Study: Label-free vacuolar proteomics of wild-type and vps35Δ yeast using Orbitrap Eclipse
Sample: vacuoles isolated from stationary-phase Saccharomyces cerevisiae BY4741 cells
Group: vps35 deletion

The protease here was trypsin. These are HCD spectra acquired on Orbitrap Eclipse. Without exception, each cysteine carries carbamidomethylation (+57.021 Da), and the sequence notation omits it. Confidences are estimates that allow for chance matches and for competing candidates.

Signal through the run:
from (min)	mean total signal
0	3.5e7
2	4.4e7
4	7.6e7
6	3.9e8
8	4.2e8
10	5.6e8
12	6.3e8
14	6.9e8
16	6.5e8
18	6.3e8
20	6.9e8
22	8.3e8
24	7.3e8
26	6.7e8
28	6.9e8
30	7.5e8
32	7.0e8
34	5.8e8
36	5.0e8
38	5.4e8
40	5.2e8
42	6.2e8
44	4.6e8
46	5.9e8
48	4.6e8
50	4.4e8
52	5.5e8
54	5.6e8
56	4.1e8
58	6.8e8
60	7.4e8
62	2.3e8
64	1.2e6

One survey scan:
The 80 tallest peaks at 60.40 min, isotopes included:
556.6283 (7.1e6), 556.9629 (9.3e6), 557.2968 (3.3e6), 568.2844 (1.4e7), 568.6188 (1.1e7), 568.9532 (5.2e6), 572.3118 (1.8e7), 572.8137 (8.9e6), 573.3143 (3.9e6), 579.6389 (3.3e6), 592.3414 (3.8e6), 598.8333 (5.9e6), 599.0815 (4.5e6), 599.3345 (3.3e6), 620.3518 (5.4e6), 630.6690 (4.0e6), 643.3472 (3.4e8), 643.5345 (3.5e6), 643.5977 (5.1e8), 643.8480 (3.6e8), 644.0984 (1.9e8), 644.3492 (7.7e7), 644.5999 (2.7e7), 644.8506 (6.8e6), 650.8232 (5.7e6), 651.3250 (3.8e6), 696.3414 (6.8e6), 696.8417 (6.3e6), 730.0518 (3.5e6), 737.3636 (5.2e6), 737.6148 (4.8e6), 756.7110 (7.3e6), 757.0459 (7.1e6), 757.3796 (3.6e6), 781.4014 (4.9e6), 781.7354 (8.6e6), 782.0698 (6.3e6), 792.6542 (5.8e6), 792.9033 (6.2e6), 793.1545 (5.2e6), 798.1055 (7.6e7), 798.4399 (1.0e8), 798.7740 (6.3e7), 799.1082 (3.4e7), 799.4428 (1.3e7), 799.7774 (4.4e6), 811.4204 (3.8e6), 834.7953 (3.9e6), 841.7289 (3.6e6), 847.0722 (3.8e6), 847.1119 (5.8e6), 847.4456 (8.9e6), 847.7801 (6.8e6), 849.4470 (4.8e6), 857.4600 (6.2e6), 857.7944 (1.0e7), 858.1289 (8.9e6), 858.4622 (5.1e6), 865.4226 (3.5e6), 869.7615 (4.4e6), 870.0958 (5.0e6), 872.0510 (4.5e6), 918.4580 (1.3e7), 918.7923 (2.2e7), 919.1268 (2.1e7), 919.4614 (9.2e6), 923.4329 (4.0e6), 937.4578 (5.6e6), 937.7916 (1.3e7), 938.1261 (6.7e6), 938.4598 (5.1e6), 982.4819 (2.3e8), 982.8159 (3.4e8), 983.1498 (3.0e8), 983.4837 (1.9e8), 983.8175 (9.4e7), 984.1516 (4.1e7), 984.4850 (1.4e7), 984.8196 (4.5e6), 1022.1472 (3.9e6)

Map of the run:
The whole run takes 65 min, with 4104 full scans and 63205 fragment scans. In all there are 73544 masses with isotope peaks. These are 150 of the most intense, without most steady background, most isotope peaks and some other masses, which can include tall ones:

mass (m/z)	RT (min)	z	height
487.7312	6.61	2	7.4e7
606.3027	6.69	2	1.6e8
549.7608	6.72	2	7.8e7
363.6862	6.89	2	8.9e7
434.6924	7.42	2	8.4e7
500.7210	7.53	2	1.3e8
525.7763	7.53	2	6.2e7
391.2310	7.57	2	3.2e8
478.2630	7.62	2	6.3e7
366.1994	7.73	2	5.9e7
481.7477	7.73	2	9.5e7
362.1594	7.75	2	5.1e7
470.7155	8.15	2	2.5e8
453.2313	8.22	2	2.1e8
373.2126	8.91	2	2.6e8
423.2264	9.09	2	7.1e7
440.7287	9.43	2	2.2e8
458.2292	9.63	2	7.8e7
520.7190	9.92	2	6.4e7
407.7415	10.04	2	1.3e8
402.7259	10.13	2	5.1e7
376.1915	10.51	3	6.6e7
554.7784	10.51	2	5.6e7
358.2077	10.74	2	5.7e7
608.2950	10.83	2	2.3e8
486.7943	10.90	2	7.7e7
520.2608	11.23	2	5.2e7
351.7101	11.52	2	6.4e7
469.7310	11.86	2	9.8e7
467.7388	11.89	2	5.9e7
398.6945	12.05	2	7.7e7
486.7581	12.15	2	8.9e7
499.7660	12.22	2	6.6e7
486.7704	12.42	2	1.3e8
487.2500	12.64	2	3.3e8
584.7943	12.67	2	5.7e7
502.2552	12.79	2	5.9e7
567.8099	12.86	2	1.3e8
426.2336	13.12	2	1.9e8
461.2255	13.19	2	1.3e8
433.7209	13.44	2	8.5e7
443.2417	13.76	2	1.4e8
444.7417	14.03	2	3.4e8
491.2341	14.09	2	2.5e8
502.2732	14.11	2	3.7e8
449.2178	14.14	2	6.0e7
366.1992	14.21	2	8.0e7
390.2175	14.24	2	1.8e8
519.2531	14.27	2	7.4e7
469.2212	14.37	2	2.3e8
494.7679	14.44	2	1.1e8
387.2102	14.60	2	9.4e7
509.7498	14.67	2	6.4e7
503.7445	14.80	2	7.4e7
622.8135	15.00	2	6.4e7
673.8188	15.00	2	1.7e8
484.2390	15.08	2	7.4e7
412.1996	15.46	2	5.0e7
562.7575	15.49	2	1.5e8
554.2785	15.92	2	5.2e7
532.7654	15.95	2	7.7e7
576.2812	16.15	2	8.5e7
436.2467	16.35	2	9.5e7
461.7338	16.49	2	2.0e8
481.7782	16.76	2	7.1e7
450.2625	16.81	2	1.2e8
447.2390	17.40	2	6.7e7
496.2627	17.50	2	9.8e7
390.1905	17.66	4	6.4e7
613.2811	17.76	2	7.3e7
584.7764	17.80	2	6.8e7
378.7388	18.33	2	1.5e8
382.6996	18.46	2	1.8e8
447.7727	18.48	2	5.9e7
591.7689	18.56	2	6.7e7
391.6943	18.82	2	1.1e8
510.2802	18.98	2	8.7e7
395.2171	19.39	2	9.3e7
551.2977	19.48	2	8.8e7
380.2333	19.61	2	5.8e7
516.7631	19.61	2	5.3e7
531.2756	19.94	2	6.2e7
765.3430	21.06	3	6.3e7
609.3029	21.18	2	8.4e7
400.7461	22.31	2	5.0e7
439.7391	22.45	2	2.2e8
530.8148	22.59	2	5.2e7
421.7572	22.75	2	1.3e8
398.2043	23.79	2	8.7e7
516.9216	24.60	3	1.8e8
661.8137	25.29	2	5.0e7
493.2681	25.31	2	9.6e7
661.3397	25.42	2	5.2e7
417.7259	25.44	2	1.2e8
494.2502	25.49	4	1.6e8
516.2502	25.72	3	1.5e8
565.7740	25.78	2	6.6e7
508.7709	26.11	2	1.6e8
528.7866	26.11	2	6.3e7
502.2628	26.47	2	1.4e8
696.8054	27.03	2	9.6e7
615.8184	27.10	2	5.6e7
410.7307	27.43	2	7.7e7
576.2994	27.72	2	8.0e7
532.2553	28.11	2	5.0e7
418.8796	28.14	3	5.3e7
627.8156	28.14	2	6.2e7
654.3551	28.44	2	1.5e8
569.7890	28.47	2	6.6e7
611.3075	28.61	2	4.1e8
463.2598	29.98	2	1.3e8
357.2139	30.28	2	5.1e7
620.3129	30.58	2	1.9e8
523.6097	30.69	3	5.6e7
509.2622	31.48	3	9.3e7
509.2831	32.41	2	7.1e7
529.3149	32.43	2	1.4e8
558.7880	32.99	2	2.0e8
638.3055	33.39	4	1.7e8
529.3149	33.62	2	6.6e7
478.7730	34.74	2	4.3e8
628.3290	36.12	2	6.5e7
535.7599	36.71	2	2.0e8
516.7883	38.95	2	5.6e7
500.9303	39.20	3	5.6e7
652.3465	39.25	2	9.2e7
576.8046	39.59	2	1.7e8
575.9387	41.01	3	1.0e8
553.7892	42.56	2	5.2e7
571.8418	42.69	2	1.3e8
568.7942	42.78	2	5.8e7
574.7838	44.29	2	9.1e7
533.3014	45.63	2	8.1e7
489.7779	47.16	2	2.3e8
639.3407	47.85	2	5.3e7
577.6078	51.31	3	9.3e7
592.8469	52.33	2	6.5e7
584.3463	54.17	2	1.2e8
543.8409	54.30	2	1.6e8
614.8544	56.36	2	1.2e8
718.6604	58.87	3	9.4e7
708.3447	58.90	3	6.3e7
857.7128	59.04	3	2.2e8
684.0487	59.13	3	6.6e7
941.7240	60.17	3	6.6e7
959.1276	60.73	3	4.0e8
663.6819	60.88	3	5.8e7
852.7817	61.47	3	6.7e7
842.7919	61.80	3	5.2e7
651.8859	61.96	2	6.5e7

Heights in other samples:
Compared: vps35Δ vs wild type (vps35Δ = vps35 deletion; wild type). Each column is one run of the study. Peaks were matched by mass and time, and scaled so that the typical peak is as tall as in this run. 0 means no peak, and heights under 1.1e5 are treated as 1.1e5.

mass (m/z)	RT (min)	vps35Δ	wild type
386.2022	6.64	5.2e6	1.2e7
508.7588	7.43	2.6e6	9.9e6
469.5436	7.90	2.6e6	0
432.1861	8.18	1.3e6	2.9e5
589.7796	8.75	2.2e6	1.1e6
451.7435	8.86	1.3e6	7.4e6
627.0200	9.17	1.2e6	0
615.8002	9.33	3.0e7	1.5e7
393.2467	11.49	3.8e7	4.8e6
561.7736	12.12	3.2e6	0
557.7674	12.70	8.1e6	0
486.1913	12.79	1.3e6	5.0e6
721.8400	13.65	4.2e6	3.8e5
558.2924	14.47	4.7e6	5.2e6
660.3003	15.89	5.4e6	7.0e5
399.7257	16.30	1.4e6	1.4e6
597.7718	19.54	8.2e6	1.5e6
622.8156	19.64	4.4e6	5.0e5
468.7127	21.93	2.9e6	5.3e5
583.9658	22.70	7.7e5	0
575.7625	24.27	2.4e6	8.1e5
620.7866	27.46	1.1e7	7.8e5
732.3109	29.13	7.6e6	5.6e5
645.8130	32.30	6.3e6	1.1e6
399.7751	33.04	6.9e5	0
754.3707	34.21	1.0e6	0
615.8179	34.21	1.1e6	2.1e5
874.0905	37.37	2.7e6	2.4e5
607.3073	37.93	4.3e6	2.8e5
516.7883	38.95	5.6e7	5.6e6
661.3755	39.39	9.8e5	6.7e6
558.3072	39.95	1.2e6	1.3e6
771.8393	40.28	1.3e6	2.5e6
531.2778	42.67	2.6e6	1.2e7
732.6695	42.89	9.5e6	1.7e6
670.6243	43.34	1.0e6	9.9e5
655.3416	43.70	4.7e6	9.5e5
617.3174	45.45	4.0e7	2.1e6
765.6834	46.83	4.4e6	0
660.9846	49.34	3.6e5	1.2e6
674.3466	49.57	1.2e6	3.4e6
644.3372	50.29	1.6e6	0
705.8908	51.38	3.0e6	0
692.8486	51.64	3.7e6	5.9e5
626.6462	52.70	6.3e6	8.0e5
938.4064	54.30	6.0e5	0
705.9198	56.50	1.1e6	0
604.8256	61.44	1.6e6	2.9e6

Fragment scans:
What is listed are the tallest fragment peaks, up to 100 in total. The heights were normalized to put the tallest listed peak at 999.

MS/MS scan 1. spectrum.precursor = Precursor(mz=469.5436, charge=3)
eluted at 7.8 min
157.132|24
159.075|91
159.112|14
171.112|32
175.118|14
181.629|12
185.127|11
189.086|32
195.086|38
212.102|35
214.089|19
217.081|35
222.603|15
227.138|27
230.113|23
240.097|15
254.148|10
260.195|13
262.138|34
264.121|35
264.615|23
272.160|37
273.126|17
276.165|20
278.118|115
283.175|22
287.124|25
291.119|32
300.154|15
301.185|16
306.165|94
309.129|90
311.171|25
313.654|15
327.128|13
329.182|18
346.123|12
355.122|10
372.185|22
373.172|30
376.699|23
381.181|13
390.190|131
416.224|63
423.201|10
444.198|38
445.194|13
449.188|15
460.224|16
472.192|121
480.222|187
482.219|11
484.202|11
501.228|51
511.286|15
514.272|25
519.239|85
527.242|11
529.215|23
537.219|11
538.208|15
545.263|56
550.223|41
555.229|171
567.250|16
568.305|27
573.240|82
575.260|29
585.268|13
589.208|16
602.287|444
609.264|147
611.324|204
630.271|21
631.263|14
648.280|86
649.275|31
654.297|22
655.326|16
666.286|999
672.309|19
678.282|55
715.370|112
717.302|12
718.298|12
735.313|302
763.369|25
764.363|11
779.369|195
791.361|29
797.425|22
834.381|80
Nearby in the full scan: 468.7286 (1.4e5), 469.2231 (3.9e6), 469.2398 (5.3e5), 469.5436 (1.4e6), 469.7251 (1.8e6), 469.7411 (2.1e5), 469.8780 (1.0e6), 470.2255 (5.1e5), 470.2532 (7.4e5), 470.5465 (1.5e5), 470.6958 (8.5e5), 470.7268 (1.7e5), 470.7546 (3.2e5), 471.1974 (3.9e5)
Peak identities:
262.14	y2 +DK
519.24	y4 +EQ
648.28	y5 +E
735.31	y6 +S
834.38	y7 +V
195.09	b2 +HG
309.13	b3 +N
472.19	b4 +Y
573.24	b5 +T
287.12	b5 2+
672.31	b6 +V
372.19	y3-H2O
373.17	y3-NH3
501.23	y4-H2O
630.27	y5-H2O
717.30	y6-H2O
291.12	b3-H2O
555.23	b5-H2O
278.12	b5-H2O 2+
654.30	b6-H2O
444.20	a4
346.12	internal SEE
445.19	internal VSEE
Proposed peptide: HGNYTVSEEQDK (99%)
From: Manganese transporter SMF1 (SMF1, P38925)
Probable second peptide in the scan: SAIGEGM(ox)TR (2+, m/z 469.22): b2 159.08, y1 175.12, b3 272.16, y2 276.17, b4 329.18, y3 423.20, y4 480.22, y5 609.26, y6 666.29, y7 779.37

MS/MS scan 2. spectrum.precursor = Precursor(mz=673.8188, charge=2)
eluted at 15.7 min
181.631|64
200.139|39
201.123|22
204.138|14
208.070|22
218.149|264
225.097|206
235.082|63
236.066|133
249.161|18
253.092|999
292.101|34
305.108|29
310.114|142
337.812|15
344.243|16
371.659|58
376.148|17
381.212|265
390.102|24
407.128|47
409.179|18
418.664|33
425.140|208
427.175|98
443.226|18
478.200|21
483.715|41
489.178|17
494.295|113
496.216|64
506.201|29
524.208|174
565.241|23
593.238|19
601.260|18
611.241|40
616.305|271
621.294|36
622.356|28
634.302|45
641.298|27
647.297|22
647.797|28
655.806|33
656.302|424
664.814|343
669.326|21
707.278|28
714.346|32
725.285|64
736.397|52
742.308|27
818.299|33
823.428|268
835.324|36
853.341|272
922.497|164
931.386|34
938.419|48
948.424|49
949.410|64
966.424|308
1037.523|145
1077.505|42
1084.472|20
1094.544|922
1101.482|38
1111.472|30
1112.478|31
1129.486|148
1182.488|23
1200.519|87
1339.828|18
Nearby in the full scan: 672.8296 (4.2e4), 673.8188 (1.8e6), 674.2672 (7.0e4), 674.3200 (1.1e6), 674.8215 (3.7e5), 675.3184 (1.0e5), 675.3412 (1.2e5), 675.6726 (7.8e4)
Peak identities:
218.15	y2 +AK
381.21	y3 +Y
494.30	y4 +L
622.36	y5 +Q
736.40	y6 +N
823.43	y7 +S
922.50	y8 +V
1037.52	y9 +D
1094.54	y10 +G
616.31	y11 2+ +H
253.09	b2 +DH
310.11	b3 +G
425.14	b4 +D
524.21	b5 +V
611.24	b6 +S
725.29	b7 +N
853.34	b8 +Q
427.18	b8 2+
966.42	b9 +L
483.72	b9 2+
1129.49	b10 +Y
1200.52	b11 +A
200.14	y2-H2O
201.12	y2-NH3
235.08	b2-H2O
292.10	b3-H2O
407.13	b4-H2O
506.20	b5-H2O
707.28	b7-H2O
835.32	b8-H2O
418.66	b8-NH3 2+
1111.47	b10-H2O
225.10	a2
496.22	a5
664.81	precursor-H2O 2+
409.18	internal HGDV
443.23	internal SNQL
1112.48	b10-H2O isotope
Proposed peptide: DHGDVSNQLYAK (99%)
From: V-type proton ATPase subunit B (VMA2, P16140)

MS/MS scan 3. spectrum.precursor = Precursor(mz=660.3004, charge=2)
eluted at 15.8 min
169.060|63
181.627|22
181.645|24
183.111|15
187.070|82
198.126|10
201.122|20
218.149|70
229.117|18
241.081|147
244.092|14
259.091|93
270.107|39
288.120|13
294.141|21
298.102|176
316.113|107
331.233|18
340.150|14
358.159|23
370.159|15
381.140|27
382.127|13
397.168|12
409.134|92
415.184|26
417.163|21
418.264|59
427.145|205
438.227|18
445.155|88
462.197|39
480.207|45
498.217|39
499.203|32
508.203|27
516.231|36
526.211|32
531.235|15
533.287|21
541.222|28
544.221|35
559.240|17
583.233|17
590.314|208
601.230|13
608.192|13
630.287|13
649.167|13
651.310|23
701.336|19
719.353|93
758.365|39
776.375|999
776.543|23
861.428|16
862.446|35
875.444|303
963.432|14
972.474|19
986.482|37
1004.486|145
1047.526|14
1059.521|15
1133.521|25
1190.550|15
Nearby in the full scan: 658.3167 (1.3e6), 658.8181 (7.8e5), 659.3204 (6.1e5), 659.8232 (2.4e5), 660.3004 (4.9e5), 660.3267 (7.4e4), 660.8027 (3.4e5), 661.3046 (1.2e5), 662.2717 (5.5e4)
Peak identities:
218.15	y2 +AK
331.23	y3 +I
418.26	y4 +S
533.29	y5 +D
590.31	y6 +G
719.35	y7 +E
776.38	y8 +G
875.44	y9 +V
438.23	y9 2+
1004.49	y10 +E
1133.52	y11 +E
1190.55	y12 +G
187.07	b2 +EG
316.11	b3 +E
445.16	b4 +E
544.22	b5 +V
201.12	y2-NH3
701.34	y7-H2O
758.37	y8-H2O
986.48	y10-H2O
169.06	b2-H2O
298.10	b3-H2O
427.15	b4-H2O
526.21	b5-H2O
583.23	b6-H2O
288.12	a3
417.16	a4
516.23	a5
229.12	internal EV
241.08	internal EE-H2O
244.09	internal GEG
259.09	internal EE
340.15	internal EEV-H2O
358.16	internal EEV
415.18	internal GEEV
Proposed peptide: EGEEVGEGDSIAK (99%)
From: Chromatin structure-remodeling complex protein RSC8 (RSC8, P43609)

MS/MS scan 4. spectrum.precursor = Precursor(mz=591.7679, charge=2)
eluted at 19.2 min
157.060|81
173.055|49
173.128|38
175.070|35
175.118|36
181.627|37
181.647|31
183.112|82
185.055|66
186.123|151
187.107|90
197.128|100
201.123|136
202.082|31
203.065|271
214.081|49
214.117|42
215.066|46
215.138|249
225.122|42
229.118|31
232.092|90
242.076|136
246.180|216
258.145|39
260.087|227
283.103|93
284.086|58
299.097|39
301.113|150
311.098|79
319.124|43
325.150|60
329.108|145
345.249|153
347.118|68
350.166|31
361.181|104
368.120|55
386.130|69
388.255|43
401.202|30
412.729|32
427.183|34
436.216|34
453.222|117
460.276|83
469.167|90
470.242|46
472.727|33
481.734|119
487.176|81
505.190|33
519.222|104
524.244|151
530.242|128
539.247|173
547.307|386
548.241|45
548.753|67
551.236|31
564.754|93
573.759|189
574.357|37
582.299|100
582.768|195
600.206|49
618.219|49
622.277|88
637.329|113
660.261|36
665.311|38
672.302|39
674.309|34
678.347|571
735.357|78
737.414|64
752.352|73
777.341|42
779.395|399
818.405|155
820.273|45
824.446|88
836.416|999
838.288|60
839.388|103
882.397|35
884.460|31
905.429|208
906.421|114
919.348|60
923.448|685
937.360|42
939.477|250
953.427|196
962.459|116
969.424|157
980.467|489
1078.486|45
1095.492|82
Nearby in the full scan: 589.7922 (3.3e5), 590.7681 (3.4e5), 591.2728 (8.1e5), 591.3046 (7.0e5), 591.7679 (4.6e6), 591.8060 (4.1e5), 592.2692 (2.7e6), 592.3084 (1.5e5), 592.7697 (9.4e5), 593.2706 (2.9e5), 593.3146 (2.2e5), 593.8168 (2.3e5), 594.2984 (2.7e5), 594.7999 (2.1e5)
Peak identities:
246.18	y2 +VK
345.25	y3 +V
460.28	y4 +D
547.31	y5 +S
678.35	y6 +M
779.40	y7 +T
836.42	y8 +G
923.45	y9 +S
980.47	y10 +G
1095.49	y11 +N(deam)
203.07	b2 +SN(deam)
260.09	b3 +G
347.12	b4 +S
505.19	b6 +GT
838.29	b9 +MSD
937.36	b10 +V
818.41	y8-H2O
905.43	y9-H2O
906.42	y9-NH3
453.22	y9-H2O 2+
962.46	y10-H2O
481.73	y10-H2O 2+
539.25	y11-H2O 2+
185.06	b2-H2O
242.08	b3-H2O
329.11	b4-H2O
386.13	b5-H2O
487.18	b6-H2O
618.22	b7-H2O
820.27	b9-H2O
919.35	b10-H2O
175.07	a2
232.09	a3
319.12	a4
173.06	internal N(deam)G
202.08	internal GSG
401.20	internal SDVV
Proposed peptide: SN(deam)GSGTMSDVVK (98%)
From: Cerevisin (PRB1, P09232)

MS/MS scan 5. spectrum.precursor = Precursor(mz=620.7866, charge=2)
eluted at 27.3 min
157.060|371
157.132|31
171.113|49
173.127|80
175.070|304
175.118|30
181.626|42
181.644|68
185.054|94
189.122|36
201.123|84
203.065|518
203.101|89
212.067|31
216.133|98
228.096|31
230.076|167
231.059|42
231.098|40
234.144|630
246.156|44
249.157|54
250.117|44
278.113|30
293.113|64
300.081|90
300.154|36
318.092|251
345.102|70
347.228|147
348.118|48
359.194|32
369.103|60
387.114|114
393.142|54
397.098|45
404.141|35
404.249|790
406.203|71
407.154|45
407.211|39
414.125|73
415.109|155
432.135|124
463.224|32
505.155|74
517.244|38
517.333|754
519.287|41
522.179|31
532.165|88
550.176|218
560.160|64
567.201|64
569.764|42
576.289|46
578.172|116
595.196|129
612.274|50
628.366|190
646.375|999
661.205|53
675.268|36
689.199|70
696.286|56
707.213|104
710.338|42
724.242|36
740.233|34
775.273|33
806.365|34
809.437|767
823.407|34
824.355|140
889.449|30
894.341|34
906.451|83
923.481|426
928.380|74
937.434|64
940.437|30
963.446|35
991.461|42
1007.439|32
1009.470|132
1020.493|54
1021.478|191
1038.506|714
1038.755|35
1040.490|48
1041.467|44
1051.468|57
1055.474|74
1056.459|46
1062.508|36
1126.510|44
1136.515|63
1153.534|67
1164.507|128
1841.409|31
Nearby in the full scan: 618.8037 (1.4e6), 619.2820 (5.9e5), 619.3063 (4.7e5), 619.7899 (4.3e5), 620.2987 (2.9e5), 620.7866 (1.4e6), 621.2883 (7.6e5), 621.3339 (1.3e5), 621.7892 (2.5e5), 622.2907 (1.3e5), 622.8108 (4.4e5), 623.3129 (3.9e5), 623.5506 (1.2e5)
Peak identities:
234.14	y2 +SK
347.23	y3 +L
404.25	y4 +G
517.33	y5 +L
646.38	y6 +E
809.44	y7 +Y
923.48	y8 +N
1038.51	y9 +D
1153.53	y10 +D
203.07	b2 +SD
318.09	b3 +D
432.14	b4 +N
595.20	b5 +Y
724.24	b6 +E
894.34	b8 +LG
216.13	y2-H2O
628.37	y6-H2O
906.45	y8-NH3
1020.49	y9-H2O
1021.48	y9-NH3
1136.52	y10-NH3
185.05	b2-H2O
300.08	b3-H2O
414.13	b4-H2O
415.11	b4-NH3
578.17	b5-NH3
707.21	b6-NH3
175.07	a2
404.14	a4
567.20	a5
612.27	precursor-NH3 2+
171.11	internal LG
173.13	internal LS-CO
201.12	internal LS
230.08	internal DN
231.06	internal DD
250.12	internal NY-CO
278.11	internal NY
293.11	internal YE
300.15	internal ELG
345.10	internal DDN
393.14	internal DNY
407.15	internal NYE
522.18	internal DNYE
Proposed peptide: SDDNYELGLSK (99%)
From: Dipeptidyl aminopeptidase A (STE13, P33894)

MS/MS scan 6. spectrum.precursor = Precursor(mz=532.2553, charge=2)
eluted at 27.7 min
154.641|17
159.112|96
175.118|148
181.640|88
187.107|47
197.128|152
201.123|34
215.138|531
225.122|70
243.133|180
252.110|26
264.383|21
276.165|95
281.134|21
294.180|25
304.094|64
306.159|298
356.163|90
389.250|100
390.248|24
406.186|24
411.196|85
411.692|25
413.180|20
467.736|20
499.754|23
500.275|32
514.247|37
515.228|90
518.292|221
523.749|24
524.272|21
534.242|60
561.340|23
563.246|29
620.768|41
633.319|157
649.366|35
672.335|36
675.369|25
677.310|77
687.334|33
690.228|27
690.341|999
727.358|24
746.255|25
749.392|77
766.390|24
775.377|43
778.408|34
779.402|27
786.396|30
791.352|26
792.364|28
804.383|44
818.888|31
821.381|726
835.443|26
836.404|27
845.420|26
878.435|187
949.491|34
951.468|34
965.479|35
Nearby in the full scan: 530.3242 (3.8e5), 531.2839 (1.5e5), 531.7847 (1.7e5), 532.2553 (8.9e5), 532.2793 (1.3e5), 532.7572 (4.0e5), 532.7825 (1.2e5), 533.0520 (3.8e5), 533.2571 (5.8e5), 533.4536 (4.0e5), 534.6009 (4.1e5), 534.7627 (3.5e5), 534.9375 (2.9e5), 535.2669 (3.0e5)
Peak identities:
175.12	y1 +R
276.17	y2 +T
389.25	y3 +L
518.29	y4 +E
633.32	y5 +D
690.34	y6 +G
821.38	y7 +M
411.20	y7 2+
467.74	y8 2+ +L
243.13	b2 +EL
672.34	y6-H2O
225.12	b2-H2O
356.16	b3-H2O
215.14	a2
523.75	precursor-NH3 2+
304.09	internal MGD
Proposed peptide: ELMGDELTR (99%)
From: 26S proteasome regulatory subunit RPN6 (RPN6, Q12377)

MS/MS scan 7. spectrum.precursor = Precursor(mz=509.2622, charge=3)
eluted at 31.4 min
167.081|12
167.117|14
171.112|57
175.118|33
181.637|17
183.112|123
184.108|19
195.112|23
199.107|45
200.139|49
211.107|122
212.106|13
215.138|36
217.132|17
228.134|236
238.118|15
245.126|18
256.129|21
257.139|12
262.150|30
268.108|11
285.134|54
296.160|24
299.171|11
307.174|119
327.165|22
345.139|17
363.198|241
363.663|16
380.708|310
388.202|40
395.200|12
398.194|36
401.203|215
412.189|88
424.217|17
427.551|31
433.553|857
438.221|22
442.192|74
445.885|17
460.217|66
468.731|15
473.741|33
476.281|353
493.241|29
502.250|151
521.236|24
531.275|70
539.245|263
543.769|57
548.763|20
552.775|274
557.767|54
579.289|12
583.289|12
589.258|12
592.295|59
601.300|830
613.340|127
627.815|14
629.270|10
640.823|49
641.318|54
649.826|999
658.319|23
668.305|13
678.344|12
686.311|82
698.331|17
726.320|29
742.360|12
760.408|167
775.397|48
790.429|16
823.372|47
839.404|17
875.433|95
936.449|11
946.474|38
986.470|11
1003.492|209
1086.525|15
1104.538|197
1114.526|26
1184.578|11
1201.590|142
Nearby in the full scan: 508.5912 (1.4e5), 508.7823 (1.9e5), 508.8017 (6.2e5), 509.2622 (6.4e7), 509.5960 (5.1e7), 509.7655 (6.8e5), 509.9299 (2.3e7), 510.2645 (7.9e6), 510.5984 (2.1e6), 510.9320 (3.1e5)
Peak identities:
175.12	y1 +R
262.15	y2 +S
363.20	y3 +T
476.28	y4 +I
613.34	y5 +H
307.17	y5 2+
760.41	y6 +F
380.71	y6 2+
875.43	y7 +D
438.22	y7 2+
946.47	y8 +A
473.74	y8 2+
1003.49	y9 +G
502.25	y9 2+
1104.54	y10 +T
552.78	y10 2+
1201.59	y11 +P
601.30	y11 2+
401.20	y11 3+
649.83	y12 2+ +P
433.55	y12 3+
228.13	b2 +IN
245.13	y2-NH3
986.47	y9-NH3
493.24	y9-H2O 2+
1086.53	y10-H2O
543.77	y10-H2O 2+
592.30	y11-H2O 2+
640.82	y12-H2O 2+
641.32	y12-NH3 2+
698.33	y13-NH3 2+
211.11	b2-NH3
200.14	a2
167.12	internal PP-CO
171.11	internal PT-CO
195.11	internal PP
199.11	internal PT
215.14	internal IT
238.12	internal PTG-H2O
256.13	internal PTG
257.14	internal FH-CO
285.13	internal FH
296.16	internal PPT
327.17	internal PTGA
345.14	internal TGAD
424.22	internal PPTGA
442.19	internal PTGAD
539.25	internal PPTGAD
589.26	internal PTGADF
Proposed peptide: INPPTGADFHITSR (99%)
From: Protein MRH1 (MRH1, Q12117) (or a close relative)

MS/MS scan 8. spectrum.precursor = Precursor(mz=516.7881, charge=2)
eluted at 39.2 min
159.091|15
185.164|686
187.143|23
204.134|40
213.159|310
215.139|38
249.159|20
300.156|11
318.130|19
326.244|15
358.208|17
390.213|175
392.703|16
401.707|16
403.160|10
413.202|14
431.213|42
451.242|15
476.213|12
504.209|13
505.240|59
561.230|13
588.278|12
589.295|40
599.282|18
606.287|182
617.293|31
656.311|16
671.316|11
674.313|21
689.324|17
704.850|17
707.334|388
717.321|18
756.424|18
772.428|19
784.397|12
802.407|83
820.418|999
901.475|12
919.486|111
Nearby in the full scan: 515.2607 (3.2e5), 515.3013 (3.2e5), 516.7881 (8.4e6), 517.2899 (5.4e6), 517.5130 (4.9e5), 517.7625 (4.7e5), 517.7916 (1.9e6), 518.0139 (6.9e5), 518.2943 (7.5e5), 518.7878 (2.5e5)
Peak identities:
204.13	y2 +GK
390.21	y3 +W
505.24	y4 +D
606.29	y5 +T
707.33	y6 +T
820.42	y7 +L
919.49	y8 +V
213.16	b2 +LV
326.24	b3 +L
588.28	y5-H2O
689.32	y6-H2O
802.41	y7-H2O
401.71	y7-H2O 2+
901.48	y8-H2O
451.24	y8-H2O 2+
185.16	a2
187.14	internal LT-CO
215.14	internal LT
318.13	internal TTD
403.16	internal TDW
431.21	internal LTTD
504.21	internal TTDW
159.09	immonium W
Proposed peptide: LVLTTDWGK (99%)
From: Vacuolar protein sorting/targeting protein VPS10 (PEP1, P32319)

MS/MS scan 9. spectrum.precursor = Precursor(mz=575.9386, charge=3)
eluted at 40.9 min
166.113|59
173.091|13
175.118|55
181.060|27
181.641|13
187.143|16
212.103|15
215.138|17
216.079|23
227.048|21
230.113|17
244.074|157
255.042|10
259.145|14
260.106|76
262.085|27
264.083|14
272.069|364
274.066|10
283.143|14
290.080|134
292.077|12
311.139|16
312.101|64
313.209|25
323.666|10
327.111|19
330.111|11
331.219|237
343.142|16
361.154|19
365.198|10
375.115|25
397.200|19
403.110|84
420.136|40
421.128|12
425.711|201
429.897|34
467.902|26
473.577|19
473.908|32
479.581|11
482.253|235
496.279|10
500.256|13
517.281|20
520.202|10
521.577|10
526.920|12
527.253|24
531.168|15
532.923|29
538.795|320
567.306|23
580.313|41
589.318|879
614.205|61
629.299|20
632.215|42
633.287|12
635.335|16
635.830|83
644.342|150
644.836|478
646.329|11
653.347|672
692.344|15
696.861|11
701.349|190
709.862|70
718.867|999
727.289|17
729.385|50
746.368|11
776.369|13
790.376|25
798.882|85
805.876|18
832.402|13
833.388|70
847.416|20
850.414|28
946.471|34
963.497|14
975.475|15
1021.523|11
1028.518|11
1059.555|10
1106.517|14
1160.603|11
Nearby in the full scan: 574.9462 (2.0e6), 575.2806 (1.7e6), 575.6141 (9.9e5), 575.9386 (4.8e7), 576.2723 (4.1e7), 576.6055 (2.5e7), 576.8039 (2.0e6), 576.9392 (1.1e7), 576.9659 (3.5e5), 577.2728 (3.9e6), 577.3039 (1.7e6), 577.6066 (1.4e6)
Peak identities:
175.12	y1 +R
331.22	y2 +R
166.11	y2 2+
517.28	y4 +AD
259.15	y4 2+
646.33	y5 +E
323.67	y5 2+
397.20	y6 2+ +F
850.41	y7 +G
425.71	y7 2+
963.50	y8 +L
482.25	y8 2+
538.80	y9 2+ +L
589.32	y10 2+ +T
653.35	y11 2+ +Q
718.87	y12 2+ +M
479.58	y12 3+
798.88	y13 2+ +C
532.92	y13 3+
290.08	b2 +EC
313.21	y2-H2O
500.26	y4-NH3
629.30	y5-NH3
776.37	y6-NH3
832.40	y7-H2O
833.39	y7-NH3
946.47	y8-NH3
1059.56	y9-NH3
1160.60	y10-NH3
580.31	y10-H2O 2+
644.34	y11-H2O 2+
644.84	y11-NH3 2+
709.86	y12-H2O 2+
790.38	y13-NH3 2+
272.07	b2-H2O
403.11	b3-H2O
531.17	b4-H2O
632.22	b5-H2O
262.09	a2
187.14	internal TL-CO
212.10	internal QT-H2O
215.14	internal TL
230.11	internal QT
260.11	internal MQ
264.08	internal CM-CO
292.08	internal CM
343.14	internal MQT-H2O
361.15	internal MQT
420.14	internal CMQ
Proposed peptide: ECMQTLLGFEADRR (99%)
From: V-type proton ATPase subunit d (VMA6, P32366)

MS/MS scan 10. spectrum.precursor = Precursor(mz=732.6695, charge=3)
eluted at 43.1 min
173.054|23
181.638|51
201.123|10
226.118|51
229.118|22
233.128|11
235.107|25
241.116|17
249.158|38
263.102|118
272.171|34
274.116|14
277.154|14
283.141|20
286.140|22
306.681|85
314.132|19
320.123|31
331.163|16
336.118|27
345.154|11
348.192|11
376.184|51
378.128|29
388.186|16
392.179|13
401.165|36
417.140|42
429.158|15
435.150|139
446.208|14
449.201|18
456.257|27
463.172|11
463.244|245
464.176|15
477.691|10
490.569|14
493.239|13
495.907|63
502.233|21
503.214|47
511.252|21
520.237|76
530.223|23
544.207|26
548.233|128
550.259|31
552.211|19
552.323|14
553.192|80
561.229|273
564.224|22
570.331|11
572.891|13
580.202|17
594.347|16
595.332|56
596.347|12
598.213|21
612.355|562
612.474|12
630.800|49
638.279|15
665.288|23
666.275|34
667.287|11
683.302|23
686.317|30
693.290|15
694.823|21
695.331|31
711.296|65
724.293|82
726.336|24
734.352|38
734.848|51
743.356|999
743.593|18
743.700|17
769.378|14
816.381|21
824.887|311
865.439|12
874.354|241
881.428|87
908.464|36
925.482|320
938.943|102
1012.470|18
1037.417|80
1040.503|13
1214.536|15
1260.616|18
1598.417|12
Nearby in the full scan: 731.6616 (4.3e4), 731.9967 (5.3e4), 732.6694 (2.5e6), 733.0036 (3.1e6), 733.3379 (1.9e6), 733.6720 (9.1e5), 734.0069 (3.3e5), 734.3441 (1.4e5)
Peak identities:
272.17	y2 +PR
612.36	y5 +PSR
306.68	y5 2+
925.48	y8 +PTD
463.24	y8 2+
1040.50	y9 +D
630.80	y11 2+ +GY
694.82	y12 2+ +Q
743.36	y13 2+ +P
824.89	y14 2+ +Y
881.43	y15 2+ +L
938.94	y16 2+ +D
1012.47	y17 2+ +F
173.05	b2 +GD
320.12	b3 +F
435.15	b4 +D
548.23	b5 +L
711.30	b6 +Y
594.35	y5-H2O
595.33	y5-NH3
908.46	y8-NH3
686.32	y12-NH3 2+
734.35	y13-H2O 2+
734.85	y13-NH3 2+
816.38	y14-NH3 2+
417.14	b4-H2O
530.22	b5-H2O
693.29	b6-H2O
520.24	a5
683.30	a6
201.12	internal DL-CO
226.12	internal PQ
229.12	internal DL
235.11	internal DF-CO
249.16	internal LY-CO
263.10	internal DF
277.15	internal LY
283.14	internal PQG
314.13	internal DPT
336.12	internal GYD
376.18	internal FDL
378.13	internal DFD
392.18	internal DLY
401.17	internal TDPS
429.16	internal DPTD
464.18	internal QGYD
561.23	internal PQGYD
Proposed peptide: GDFDLYPQGYDPTDPSRPR (99%)
From: Phospholipid-transporting ATPase DNF2 (DNF2, Q12675)

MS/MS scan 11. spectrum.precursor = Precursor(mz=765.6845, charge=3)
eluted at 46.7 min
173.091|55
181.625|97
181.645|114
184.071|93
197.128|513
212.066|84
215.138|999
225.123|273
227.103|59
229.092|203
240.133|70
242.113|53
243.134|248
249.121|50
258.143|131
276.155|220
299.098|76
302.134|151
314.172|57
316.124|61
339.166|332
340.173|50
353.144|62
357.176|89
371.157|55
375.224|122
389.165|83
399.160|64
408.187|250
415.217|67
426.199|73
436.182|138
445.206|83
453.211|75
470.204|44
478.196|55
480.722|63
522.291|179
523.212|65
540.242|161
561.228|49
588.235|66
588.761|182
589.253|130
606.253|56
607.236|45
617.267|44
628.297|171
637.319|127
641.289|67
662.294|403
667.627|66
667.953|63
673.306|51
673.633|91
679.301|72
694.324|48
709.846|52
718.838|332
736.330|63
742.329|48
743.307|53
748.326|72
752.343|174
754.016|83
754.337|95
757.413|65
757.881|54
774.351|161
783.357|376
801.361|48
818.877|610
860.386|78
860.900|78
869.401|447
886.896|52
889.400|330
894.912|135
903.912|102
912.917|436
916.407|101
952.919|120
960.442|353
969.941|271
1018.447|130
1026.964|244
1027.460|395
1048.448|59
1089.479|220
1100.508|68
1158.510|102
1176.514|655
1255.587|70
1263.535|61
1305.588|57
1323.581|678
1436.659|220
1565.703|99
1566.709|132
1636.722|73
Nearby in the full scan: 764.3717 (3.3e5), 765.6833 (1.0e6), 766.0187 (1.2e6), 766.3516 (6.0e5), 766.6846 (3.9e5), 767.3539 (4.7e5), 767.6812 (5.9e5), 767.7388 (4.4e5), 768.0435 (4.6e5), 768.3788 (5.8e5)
Peak identities:
276.16	y2 +EK
375.22	y3 +V
522.29	y4 +F
637.32	y5 +D
752.34	y6 +D
889.40	y7 +H
445.21	y7 2+
960.44	y8 +A
480.72	y8 2+
1089.48	y9 +E
1176.51	y10 +S
588.76	y10 2+
1323.58	y11 +F
662.29	y11 2+
1436.66	y12 +I
718.84	y12 2+
1565.70	y13 +E
783.36	y13 2+
818.88	y14 2+ +A
869.40	y15 2+ +T
912.92	y16 2+ +S
969.94	y17 2+ +N
1026.96	y18 2+ +N
243.13	b2 +EL
357.18	b3 +N
258.14	y2-H2O
1158.51	y10-H2O
774.35	y13-H2O 2+
860.39	y15-H2O 2+
903.91	y16-H2O 2+
1018.45	y18-NH3 2+
225.12	b2-H2O
339.17	b3-H2O
453.21	b4-H2O
540.24	b5-H2O
641.29	b6-H2O
215.14	a2
173.09	internal TA
229.09	internal NN
302.13	internal TAE
314.17	internal AEI
316.12	internal NNS
389.17	internal STAE
415.22	internal TAEI
1027.46	y18 2+ isotope
1566.71	y13 isotope
Proposed peptide: ELNNSTAEIFSEAHDDFVEK (99%)
From: Phospholipid-transporting ATPase DRS2 (DRS2, P39524)

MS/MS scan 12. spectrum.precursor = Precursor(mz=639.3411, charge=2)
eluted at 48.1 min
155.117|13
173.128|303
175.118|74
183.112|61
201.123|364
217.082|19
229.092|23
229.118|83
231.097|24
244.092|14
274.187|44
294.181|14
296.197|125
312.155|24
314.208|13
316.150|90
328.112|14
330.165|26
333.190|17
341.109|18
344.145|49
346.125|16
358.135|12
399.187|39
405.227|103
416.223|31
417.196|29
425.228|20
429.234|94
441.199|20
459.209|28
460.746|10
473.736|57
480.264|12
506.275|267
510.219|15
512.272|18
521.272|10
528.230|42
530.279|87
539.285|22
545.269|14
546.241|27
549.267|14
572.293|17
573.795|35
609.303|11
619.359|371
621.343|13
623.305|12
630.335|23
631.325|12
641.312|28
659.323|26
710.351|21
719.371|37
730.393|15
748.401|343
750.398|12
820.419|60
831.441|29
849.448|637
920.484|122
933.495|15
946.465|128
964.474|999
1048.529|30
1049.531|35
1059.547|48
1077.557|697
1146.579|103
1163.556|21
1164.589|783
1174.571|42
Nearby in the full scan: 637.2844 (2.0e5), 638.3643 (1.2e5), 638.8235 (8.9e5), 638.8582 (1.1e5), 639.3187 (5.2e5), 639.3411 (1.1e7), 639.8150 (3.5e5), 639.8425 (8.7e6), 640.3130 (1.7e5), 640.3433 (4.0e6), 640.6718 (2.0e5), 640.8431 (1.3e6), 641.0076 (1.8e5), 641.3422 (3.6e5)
Peak identities:
175.12	y1 +R
274.19	y2 +V
405.23	y3 +M
506.28	y4 +T
619.36	y5 +L
748.40	y6 +E
849.45	y7 +T
425.23	y7 2+
964.47	y8 +D
1077.56	y9 +L
539.29	y9 2+
1164.59	y10 +S
201.12	b2 +IS
314.21	b3 +L
429.23	b4 +D
530.28	b5 +T
659.32	b6 +E
730.39	y6-H2O
831.44	y7-H2O
416.22	y7-H2O 2+
946.47	y8-H2O
473.74	y8-H2O 2+
1059.55	y9-H2O
1146.58	y10-H2O
573.80	y10-H2O 2+
183.11	b2-H2O
296.20	b3-H2O
512.27	b5-H2O
641.31	b6-H2O
173.13	a2
631.33	a6
630.34	precursor-H2O 2+
217.08	internal DT
231.10	internal TE
312.16	internal LDT-H2O
316.15	internal SLD
328.11	internal DTE-H2O
330.17	internal LDT
346.13	internal DTE
417.20	internal SLDT
459.21	internal LDTE
Proposed peptide: ISLDTELTMVR (99%)
From: Vacuolar transporter chaperone complex subunit 4 (VTC4, P47075)
Probable second peptide in the scan: LDDLTGLSEWK (2+, m/z 638.82): b2 229.12, y2 333.19, b3 344.15, y4 549.27, y6 719.37, y7 820.42, y9 1048.53, y10 1163.56

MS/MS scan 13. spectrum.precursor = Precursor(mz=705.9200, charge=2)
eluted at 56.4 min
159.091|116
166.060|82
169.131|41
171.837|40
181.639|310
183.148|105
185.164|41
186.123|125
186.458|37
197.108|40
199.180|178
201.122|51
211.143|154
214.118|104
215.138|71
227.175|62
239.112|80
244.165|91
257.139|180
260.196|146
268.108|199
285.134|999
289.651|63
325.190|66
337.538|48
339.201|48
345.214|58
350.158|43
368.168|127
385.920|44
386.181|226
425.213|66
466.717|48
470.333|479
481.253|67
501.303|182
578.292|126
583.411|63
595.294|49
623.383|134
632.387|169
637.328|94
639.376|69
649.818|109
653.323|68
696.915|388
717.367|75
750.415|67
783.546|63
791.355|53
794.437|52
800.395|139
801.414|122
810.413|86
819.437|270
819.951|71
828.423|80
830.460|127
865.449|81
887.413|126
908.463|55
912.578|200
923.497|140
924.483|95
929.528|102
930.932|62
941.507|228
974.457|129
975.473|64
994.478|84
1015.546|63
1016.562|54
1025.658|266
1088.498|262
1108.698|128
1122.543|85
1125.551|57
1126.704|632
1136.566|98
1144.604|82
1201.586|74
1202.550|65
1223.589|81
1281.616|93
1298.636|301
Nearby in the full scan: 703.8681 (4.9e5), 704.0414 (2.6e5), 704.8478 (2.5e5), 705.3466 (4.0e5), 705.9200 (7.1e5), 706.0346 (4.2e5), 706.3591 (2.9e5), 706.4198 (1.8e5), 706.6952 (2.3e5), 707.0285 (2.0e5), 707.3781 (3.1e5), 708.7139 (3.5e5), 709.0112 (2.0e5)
Peak identities:
260.20	y2 +IK
470.33	y4 +PL
583.41	y5 +L
912.58	y8 +ESL
1025.66	y9 +I
1126.70	y10 +T
632.39	y11 2+ +H
285.13	b2 +FH
386.18	b3 +T
828.42	b7
941.51	b8 +L
1108.70	y10-H2O
623.38	y11-H2O 2+
368.17	b3-H2O
481.25	b4-H2O
810.41	b7-H2O
923.50	b8-H2O
257.14	a2
696.92	precursor-H2O 2+
183.15	internal LP-CO
199.18	internal LL-CO
201.12	internal SL
211.14	internal LP
215.14	internal TI
227.18	internal LL
Proposed peptide: FHTIESLLPLIK (99%)
From: Recyclin-1 (RCY1, P39531)
Probable second peptide in the scan: HTEPLQLPLNSSFLDYSR (3+, m/z 706.36): b2 239.11, y3 425.21, b5 578.29, y5 653.32, y6 800.40, b7 819.44, y8 974.46, y9 1088.50, y10 1201.59, y11 1298.64

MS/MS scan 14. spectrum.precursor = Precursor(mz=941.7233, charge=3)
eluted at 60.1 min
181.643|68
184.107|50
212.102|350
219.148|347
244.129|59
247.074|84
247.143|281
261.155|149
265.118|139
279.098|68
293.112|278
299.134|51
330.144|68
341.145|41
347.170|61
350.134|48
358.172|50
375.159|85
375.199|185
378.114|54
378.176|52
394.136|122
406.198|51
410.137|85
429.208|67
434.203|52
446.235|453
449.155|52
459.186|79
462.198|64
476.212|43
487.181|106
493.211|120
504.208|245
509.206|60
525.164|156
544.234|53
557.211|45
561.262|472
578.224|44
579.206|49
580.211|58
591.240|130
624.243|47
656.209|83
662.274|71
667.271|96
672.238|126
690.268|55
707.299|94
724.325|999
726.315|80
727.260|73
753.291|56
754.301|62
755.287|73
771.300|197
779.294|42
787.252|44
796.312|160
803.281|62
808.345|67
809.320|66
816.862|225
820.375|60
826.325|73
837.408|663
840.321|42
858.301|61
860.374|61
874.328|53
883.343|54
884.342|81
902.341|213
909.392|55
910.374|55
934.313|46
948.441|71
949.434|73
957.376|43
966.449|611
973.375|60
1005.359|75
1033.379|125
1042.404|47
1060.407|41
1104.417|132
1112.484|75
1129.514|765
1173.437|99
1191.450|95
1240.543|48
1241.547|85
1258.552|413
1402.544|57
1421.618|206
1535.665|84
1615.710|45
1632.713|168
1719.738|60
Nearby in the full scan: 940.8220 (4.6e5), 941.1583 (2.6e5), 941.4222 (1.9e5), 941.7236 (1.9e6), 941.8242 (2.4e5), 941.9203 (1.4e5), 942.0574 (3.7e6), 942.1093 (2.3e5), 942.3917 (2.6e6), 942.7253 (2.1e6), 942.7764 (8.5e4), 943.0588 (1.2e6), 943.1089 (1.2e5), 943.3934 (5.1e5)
Peak identities:
261.16	y2 +NK
375.20	y3 +N
446.24	y4 +A
561.26	y5 +D
724.33	y6 +Y
837.41	y7 +I
966.45	y8 +E
1129.51	y9 +Y
1258.55	y10 +E
1421.62	y11 +Y
1535.67	y12 +N
1632.71	y13 +P
816.86	y13 2+
1719.74	y14 +S
860.37	y14 2+
247.14	b2 +VF
493.21	b4 +MD
771.30	b6 +YD
902.34	b7 +M
1033.38	b8 +M
1104.42	b9 +A
1191.45	b10 +S
1402.54	b12 +PN
244.13	y2-NH3
358.17	y3-NH3
429.21	y4-NH3
544.23	y5-NH3
707.30	y6-NH3
820.38	y7-NH3
948.44	y8-H2O
1112.48	y9-NH3
1240.54	y10-H2O
808.35	y13-NH3 2+
753.29	b6-H2O
1173.44	b10-H2O
219.15	a2
184.11	internal PN-CO
212.10	internal PN
247.07	internal MD
265.12	internal YE-CO
279.10	internal DY
293.11	internal YE
299.13	internal SPN
350.13	internal YDA
378.11	internal DMM
406.20	internal YEI
410.14	internal MDY
449.16	internal DMMA
462.20	internal SPNY
504.21	internal PNYE
525.16	internal MDYD
667.27	internal PNYEY
796.31	internal PNYEYE
Proposed peptide: VFMDYDMMASPNYEYEIYDANNK (99%)
From: Aminopeptidase Y (APE3, P37302)

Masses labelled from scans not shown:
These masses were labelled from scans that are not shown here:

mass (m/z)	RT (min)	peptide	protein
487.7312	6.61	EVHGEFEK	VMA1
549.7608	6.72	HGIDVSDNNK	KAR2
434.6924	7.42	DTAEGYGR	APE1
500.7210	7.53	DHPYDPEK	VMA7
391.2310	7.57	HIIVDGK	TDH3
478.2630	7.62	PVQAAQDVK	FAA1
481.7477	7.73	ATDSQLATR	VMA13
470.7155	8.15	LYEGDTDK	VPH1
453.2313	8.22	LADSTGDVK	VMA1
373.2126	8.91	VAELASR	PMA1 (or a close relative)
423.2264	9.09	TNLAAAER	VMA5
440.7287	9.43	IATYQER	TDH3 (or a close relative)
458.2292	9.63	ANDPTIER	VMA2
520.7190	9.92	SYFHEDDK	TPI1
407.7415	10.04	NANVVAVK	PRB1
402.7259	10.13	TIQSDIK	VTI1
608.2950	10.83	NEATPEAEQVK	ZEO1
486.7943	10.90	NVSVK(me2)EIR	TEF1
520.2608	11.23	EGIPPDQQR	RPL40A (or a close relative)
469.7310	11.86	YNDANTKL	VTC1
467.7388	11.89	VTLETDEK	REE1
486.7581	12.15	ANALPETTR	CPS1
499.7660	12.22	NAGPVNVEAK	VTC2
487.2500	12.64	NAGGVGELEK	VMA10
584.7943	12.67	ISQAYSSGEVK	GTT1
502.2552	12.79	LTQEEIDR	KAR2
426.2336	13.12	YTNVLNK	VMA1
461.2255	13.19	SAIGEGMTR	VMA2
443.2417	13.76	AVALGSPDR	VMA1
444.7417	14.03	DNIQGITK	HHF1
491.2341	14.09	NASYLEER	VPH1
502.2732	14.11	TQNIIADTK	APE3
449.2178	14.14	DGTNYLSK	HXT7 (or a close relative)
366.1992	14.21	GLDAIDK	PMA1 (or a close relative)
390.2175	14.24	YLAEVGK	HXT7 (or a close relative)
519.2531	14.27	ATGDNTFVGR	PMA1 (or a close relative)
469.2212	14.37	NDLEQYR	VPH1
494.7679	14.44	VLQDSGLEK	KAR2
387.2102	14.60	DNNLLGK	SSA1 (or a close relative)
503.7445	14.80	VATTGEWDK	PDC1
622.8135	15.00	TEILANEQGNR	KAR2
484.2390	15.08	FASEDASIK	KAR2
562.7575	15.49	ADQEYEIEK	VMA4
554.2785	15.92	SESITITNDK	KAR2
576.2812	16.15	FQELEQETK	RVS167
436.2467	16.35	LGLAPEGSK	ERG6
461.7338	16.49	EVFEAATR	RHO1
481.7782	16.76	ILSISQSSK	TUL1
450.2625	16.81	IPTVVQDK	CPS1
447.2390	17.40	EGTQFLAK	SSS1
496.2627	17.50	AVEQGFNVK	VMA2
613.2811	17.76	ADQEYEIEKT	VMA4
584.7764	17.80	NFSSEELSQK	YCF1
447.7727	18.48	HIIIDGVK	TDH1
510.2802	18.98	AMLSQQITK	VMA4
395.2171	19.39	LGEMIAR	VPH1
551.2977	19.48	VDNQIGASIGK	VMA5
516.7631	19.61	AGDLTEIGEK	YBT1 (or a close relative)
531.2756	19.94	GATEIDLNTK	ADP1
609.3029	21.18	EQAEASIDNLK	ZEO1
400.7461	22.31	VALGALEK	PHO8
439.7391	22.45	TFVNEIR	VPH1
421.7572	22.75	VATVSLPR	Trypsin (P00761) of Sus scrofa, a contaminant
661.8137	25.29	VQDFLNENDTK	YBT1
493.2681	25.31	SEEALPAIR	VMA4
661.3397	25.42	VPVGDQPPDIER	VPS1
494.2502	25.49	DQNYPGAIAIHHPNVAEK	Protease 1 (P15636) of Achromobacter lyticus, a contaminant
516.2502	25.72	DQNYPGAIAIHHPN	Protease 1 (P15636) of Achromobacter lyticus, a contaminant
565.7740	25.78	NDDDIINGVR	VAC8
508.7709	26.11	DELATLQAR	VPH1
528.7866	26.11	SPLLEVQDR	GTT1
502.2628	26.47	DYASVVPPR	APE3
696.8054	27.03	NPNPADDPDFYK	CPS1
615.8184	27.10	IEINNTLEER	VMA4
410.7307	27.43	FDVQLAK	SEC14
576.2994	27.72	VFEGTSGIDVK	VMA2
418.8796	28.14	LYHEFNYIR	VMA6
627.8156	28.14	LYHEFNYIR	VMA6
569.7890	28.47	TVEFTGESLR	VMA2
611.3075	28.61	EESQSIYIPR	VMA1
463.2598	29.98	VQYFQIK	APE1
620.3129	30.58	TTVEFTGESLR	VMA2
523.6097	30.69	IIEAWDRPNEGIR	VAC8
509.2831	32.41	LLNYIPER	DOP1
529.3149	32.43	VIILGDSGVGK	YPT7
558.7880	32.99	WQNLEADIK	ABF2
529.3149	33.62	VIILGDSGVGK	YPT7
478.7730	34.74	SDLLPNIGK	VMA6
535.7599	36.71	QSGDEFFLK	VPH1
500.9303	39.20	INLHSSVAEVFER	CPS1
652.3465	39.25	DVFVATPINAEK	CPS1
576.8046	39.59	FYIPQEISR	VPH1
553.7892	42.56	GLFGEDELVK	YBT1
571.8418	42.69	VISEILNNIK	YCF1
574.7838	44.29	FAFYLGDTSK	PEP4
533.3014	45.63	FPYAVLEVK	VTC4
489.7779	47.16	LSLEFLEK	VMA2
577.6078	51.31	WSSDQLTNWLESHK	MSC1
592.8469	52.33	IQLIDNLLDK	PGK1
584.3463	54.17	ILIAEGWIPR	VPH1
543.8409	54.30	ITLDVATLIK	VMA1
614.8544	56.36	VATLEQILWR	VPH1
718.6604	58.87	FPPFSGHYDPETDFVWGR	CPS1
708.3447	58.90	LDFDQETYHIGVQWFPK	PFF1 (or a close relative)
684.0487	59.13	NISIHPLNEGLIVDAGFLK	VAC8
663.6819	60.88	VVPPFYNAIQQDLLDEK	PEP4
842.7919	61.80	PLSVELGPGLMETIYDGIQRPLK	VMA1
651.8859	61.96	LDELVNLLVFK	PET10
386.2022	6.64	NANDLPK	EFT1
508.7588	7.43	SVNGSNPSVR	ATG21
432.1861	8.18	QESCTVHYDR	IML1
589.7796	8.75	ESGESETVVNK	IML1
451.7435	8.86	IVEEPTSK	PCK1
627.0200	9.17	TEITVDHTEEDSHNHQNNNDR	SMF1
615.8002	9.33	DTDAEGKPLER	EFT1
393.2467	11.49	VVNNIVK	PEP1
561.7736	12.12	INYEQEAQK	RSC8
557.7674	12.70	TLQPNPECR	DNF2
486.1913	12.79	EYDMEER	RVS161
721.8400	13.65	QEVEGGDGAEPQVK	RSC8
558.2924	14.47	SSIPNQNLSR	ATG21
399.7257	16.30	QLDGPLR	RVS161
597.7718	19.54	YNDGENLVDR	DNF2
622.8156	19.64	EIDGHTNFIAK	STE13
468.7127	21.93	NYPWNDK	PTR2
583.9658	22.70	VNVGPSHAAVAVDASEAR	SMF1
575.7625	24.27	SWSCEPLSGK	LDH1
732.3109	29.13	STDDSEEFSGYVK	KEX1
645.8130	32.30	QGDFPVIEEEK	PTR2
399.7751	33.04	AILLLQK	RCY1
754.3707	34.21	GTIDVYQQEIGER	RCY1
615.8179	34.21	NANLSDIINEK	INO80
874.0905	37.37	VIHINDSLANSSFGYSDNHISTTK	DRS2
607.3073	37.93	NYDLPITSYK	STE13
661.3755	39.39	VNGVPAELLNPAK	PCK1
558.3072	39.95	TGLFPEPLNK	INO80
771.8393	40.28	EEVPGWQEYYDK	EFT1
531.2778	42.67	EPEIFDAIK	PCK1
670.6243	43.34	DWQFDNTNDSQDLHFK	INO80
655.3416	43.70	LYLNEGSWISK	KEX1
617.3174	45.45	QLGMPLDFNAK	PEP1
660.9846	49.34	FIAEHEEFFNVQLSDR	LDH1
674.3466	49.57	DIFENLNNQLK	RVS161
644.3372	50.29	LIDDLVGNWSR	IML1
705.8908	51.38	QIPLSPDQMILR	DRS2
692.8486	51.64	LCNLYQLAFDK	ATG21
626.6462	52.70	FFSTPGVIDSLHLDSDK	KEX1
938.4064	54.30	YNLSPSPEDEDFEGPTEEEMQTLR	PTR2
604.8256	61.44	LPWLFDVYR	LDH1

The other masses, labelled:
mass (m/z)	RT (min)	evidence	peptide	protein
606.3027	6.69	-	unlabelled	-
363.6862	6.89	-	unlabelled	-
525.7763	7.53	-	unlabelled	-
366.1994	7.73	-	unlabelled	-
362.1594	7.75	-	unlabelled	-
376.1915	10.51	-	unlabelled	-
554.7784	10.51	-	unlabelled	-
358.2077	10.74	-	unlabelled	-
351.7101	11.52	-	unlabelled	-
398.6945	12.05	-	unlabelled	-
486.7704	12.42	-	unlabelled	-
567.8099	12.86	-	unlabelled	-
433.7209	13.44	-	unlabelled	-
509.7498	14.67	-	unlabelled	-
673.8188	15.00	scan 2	DHGDVSNQLYAK	VMA2
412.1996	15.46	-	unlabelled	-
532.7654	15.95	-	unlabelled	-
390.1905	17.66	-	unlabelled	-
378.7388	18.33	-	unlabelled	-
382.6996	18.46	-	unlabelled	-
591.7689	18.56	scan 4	SN(deam)GSGTMSDVVK	PRB1
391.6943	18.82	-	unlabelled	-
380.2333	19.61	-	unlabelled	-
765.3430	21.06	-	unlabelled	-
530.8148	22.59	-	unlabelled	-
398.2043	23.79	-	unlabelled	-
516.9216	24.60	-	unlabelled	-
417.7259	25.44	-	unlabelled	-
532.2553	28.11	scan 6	ELMGDELTR	RPN6
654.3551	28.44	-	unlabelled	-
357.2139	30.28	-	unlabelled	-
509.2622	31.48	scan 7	INPPTGADFHITSR	MRH1 (or a close relative)
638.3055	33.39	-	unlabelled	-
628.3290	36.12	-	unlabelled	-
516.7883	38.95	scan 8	LVLTTDWGK	PEP1
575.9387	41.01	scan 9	ECMQTLLGFEADRR	VMA6
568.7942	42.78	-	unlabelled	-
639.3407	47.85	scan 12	ISLDTELTMVR	VTC4
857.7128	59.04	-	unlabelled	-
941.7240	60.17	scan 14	VFMDYDMMASPNYEYEIYDANNK	APE3
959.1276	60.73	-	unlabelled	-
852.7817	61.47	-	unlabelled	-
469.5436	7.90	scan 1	HGNYTVSEEQDK	SMF1
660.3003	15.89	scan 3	EGEEVGEGDSIAK	RSC8
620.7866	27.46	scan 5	SDDNYELGLSK	STE13
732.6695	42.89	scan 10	GDFDLYPQGYDPTDPSRPR	DNF2
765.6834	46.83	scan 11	ELNNSTAEIFSEAHDDFVEK	DRS2
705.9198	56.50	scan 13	FHTIESLLPLIK	RCY1

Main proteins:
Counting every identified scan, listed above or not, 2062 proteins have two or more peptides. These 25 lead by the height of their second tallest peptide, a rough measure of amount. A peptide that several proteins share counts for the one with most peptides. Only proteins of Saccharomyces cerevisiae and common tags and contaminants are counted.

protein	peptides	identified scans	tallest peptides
Glyceraldehyde-3-phosphate dehydrogenase 2 (TDH2, P00358)	28	196	8.7e8 5.6e8 4.8e8
V-type proton ATPase subunit d (VMA6, P32366)	45	136	4.9e8 4.3e8 1.5e8
Elongation factor 1-alpha (TEF1, P02994)	34	262	5.7e8 3.7e8 3.6e8
Aminopeptidase Y (APE3, P37302)	30	150	4.3e8 3.7e8 2.7e8
V-type proton ATPase catalytic subunit A (VMA1, P17255)	92	333	4.1e8 3.2e8 2.8e8
V-type proton ATPase subunit a, vacuolar isoform (VPH1, P32563)	56	235	3.4e8 2.7e8 2.5e8
Plasma membrane ATPase 1 (PMA1, P05030)	59	317	3.9e8 2.6e8 2.4e8
Glyceraldehyde-3-phosphate dehydrogenase 3 (TDH3, P00359)	9	37	3.2e8 2.5e8 2.2e8
V-type proton ATPase subunit B (VMA2, P16140)	80	266	2.4e8 2.3e8 1.9e8
V-type proton ATPase subunit E (VMA4, P22203)	25	123	2.9e8 2.2e8 1.6e8
Enolase 2 (ENO2, P00925)	40	234	4.7e8 2.1e8 1.8e8
Pyruvate decarboxylase isozyme 1 (PDC1, P06169)	35	124	4.2e8 2.1e8 9.1e7
Histone H2B.2 (HTB2, P02294) (or a close relative)	11	47	2.2e8 2.1e8 2.0e7
Protein disulfide-isomerase (PDI1, P17967)	34	119	2.1e8 1.9e8 1.4e8
Phosphoglycerate mutase 1 (GPM1, P00950)	18	83	2.2e8 1.8e8 1.5e8
Protease 1 (P15636, Achromobacter lyticus), a common contaminant	21	42	1.6e8 1.5e8 2.3e7
Fructose-bisphosphate aldolase (FBA1, P14540)	28	105	6.0e8 1.4e8 9.4e7
Protein ZEO1 (ZEO1, Q08245)	19	38	2.3e8 1.4e8 8.4e7
Cerevisin (PRB1, P09232)	28	111	1.5e8 1.3e8 8.6e7
Carboxypeptidase S (CPS1, P27614)	44	154	1.2e8 1.2e8 9.6e7
Vacuolar aminopeptidase 1 (APE1, P14904)	35	115	1.3e8 1.2e8 1.1e8
GTP-binding protein RHO1 (RHO1, P06780)	17	40	2.0e8 1.2e8 3.4e7
Vacuolar transporter chaperone complex subunit 4 (VTC4, P47075)	50	165	1.2e8 1.1e8 9.7e7
Ypt/Rab-type GTPase YPT7 (YPT7, P32939)	23	48	1.4e8 1.1e8 8.4e7
Vacuolar protein 8 (VAC8, P39968)	35	167	1.1e8 1.0e8 7.9e7

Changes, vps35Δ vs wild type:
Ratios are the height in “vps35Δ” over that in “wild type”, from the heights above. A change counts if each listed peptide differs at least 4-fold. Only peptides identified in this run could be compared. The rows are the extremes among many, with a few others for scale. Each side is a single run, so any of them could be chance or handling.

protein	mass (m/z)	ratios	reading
Phospholipid-transporting ATPase DRS2 (DRS2, P39524)	765.6834, 705.8908, 874.0905	over 40, over 27, 11	up in vps35Δ
Dipeptidyl aminopeptidase A (STE13, P33894)	620.7866, 622.8156, 607.3073	14, 8.8, 15	up in vps35Δ
Chromatin structure-remodeling complex protein RSC8 (RSC8, P43609)	660.3003, 721.8400, 561.7736	7.7, 11, over 29	up in vps35Δ
Manganese transporter SMF1 (SMF1, P38925)	469.5436, 627.0200, 583.9658	over 24, over 11, over 7	up in vps35Δ, not detected in wild type
Vacuolar protein sorting/targeting protein VPS10 (PEP1, P32319)	516.7883, 617.3174, 393.2467	10, 19, 7.9	up in vps35Δ
Recyclin-1 (RCY1, P39531)	705.9198, 754.3707, 399.7751	over 10, over 9.1, over 6.3	up in vps35Δ, not detected in wild type
Pheromone-processing carboxypeptidase KEX1 (KEX1, P09620)	732.3109, 626.6462, 655.3416	14, 7.9, 4.9	up in vps35Δ
Phospholipid-transporting ATPase DNF2 (DNF2, Q12675)	732.6695, 597.7718, 557.7674	5.6, 5.5, over 74	up in vps35Δ
Peptide transporter PTR2 (PTR2, P32901)	645.8130, 468.7127, 938.4064	5.7, 5.5, over 5.5	up in vps35Δ
Vacuolar membrane-associated protein IML1 (IML1, P47170)	589.7796, 644.3372, 432.1861	2, over 15, 4.5	no clear difference
Chromatin-remodeling ATPase INO80 (INO80, P53115)	558.3072, 615.8179, 670.6243	0.92, 5.2, 1	no clear difference
Autophagy-related protein 21 (ATG21, Q02887)	558.2924, 692.8486, 508.7588	0.9, 6.3, 0.26	no clear difference
Lipid droplet hydrolase 1 (LDH1, P38139)	575.7625, 604.8256, 660.9846	3, 0.55, 0.3	no clear difference
Elongation factor 2 (EFT1, P32324)	615.8002, 386.2022, 771.8393	2, 0.43, 0.52	no clear difference
Reduced viability upon starvation protein 161 (RVS161, P25343)	399.7257, 486.1913, 674.3466	1, 0.26, 0.35	no clear difference
Phosphoenolpyruvate carboxykinase (ATP) (PCK1, P10963)	531.2778, 451.7435, 661.3755	0.22, 0.18, 0.15	down in vps35Δ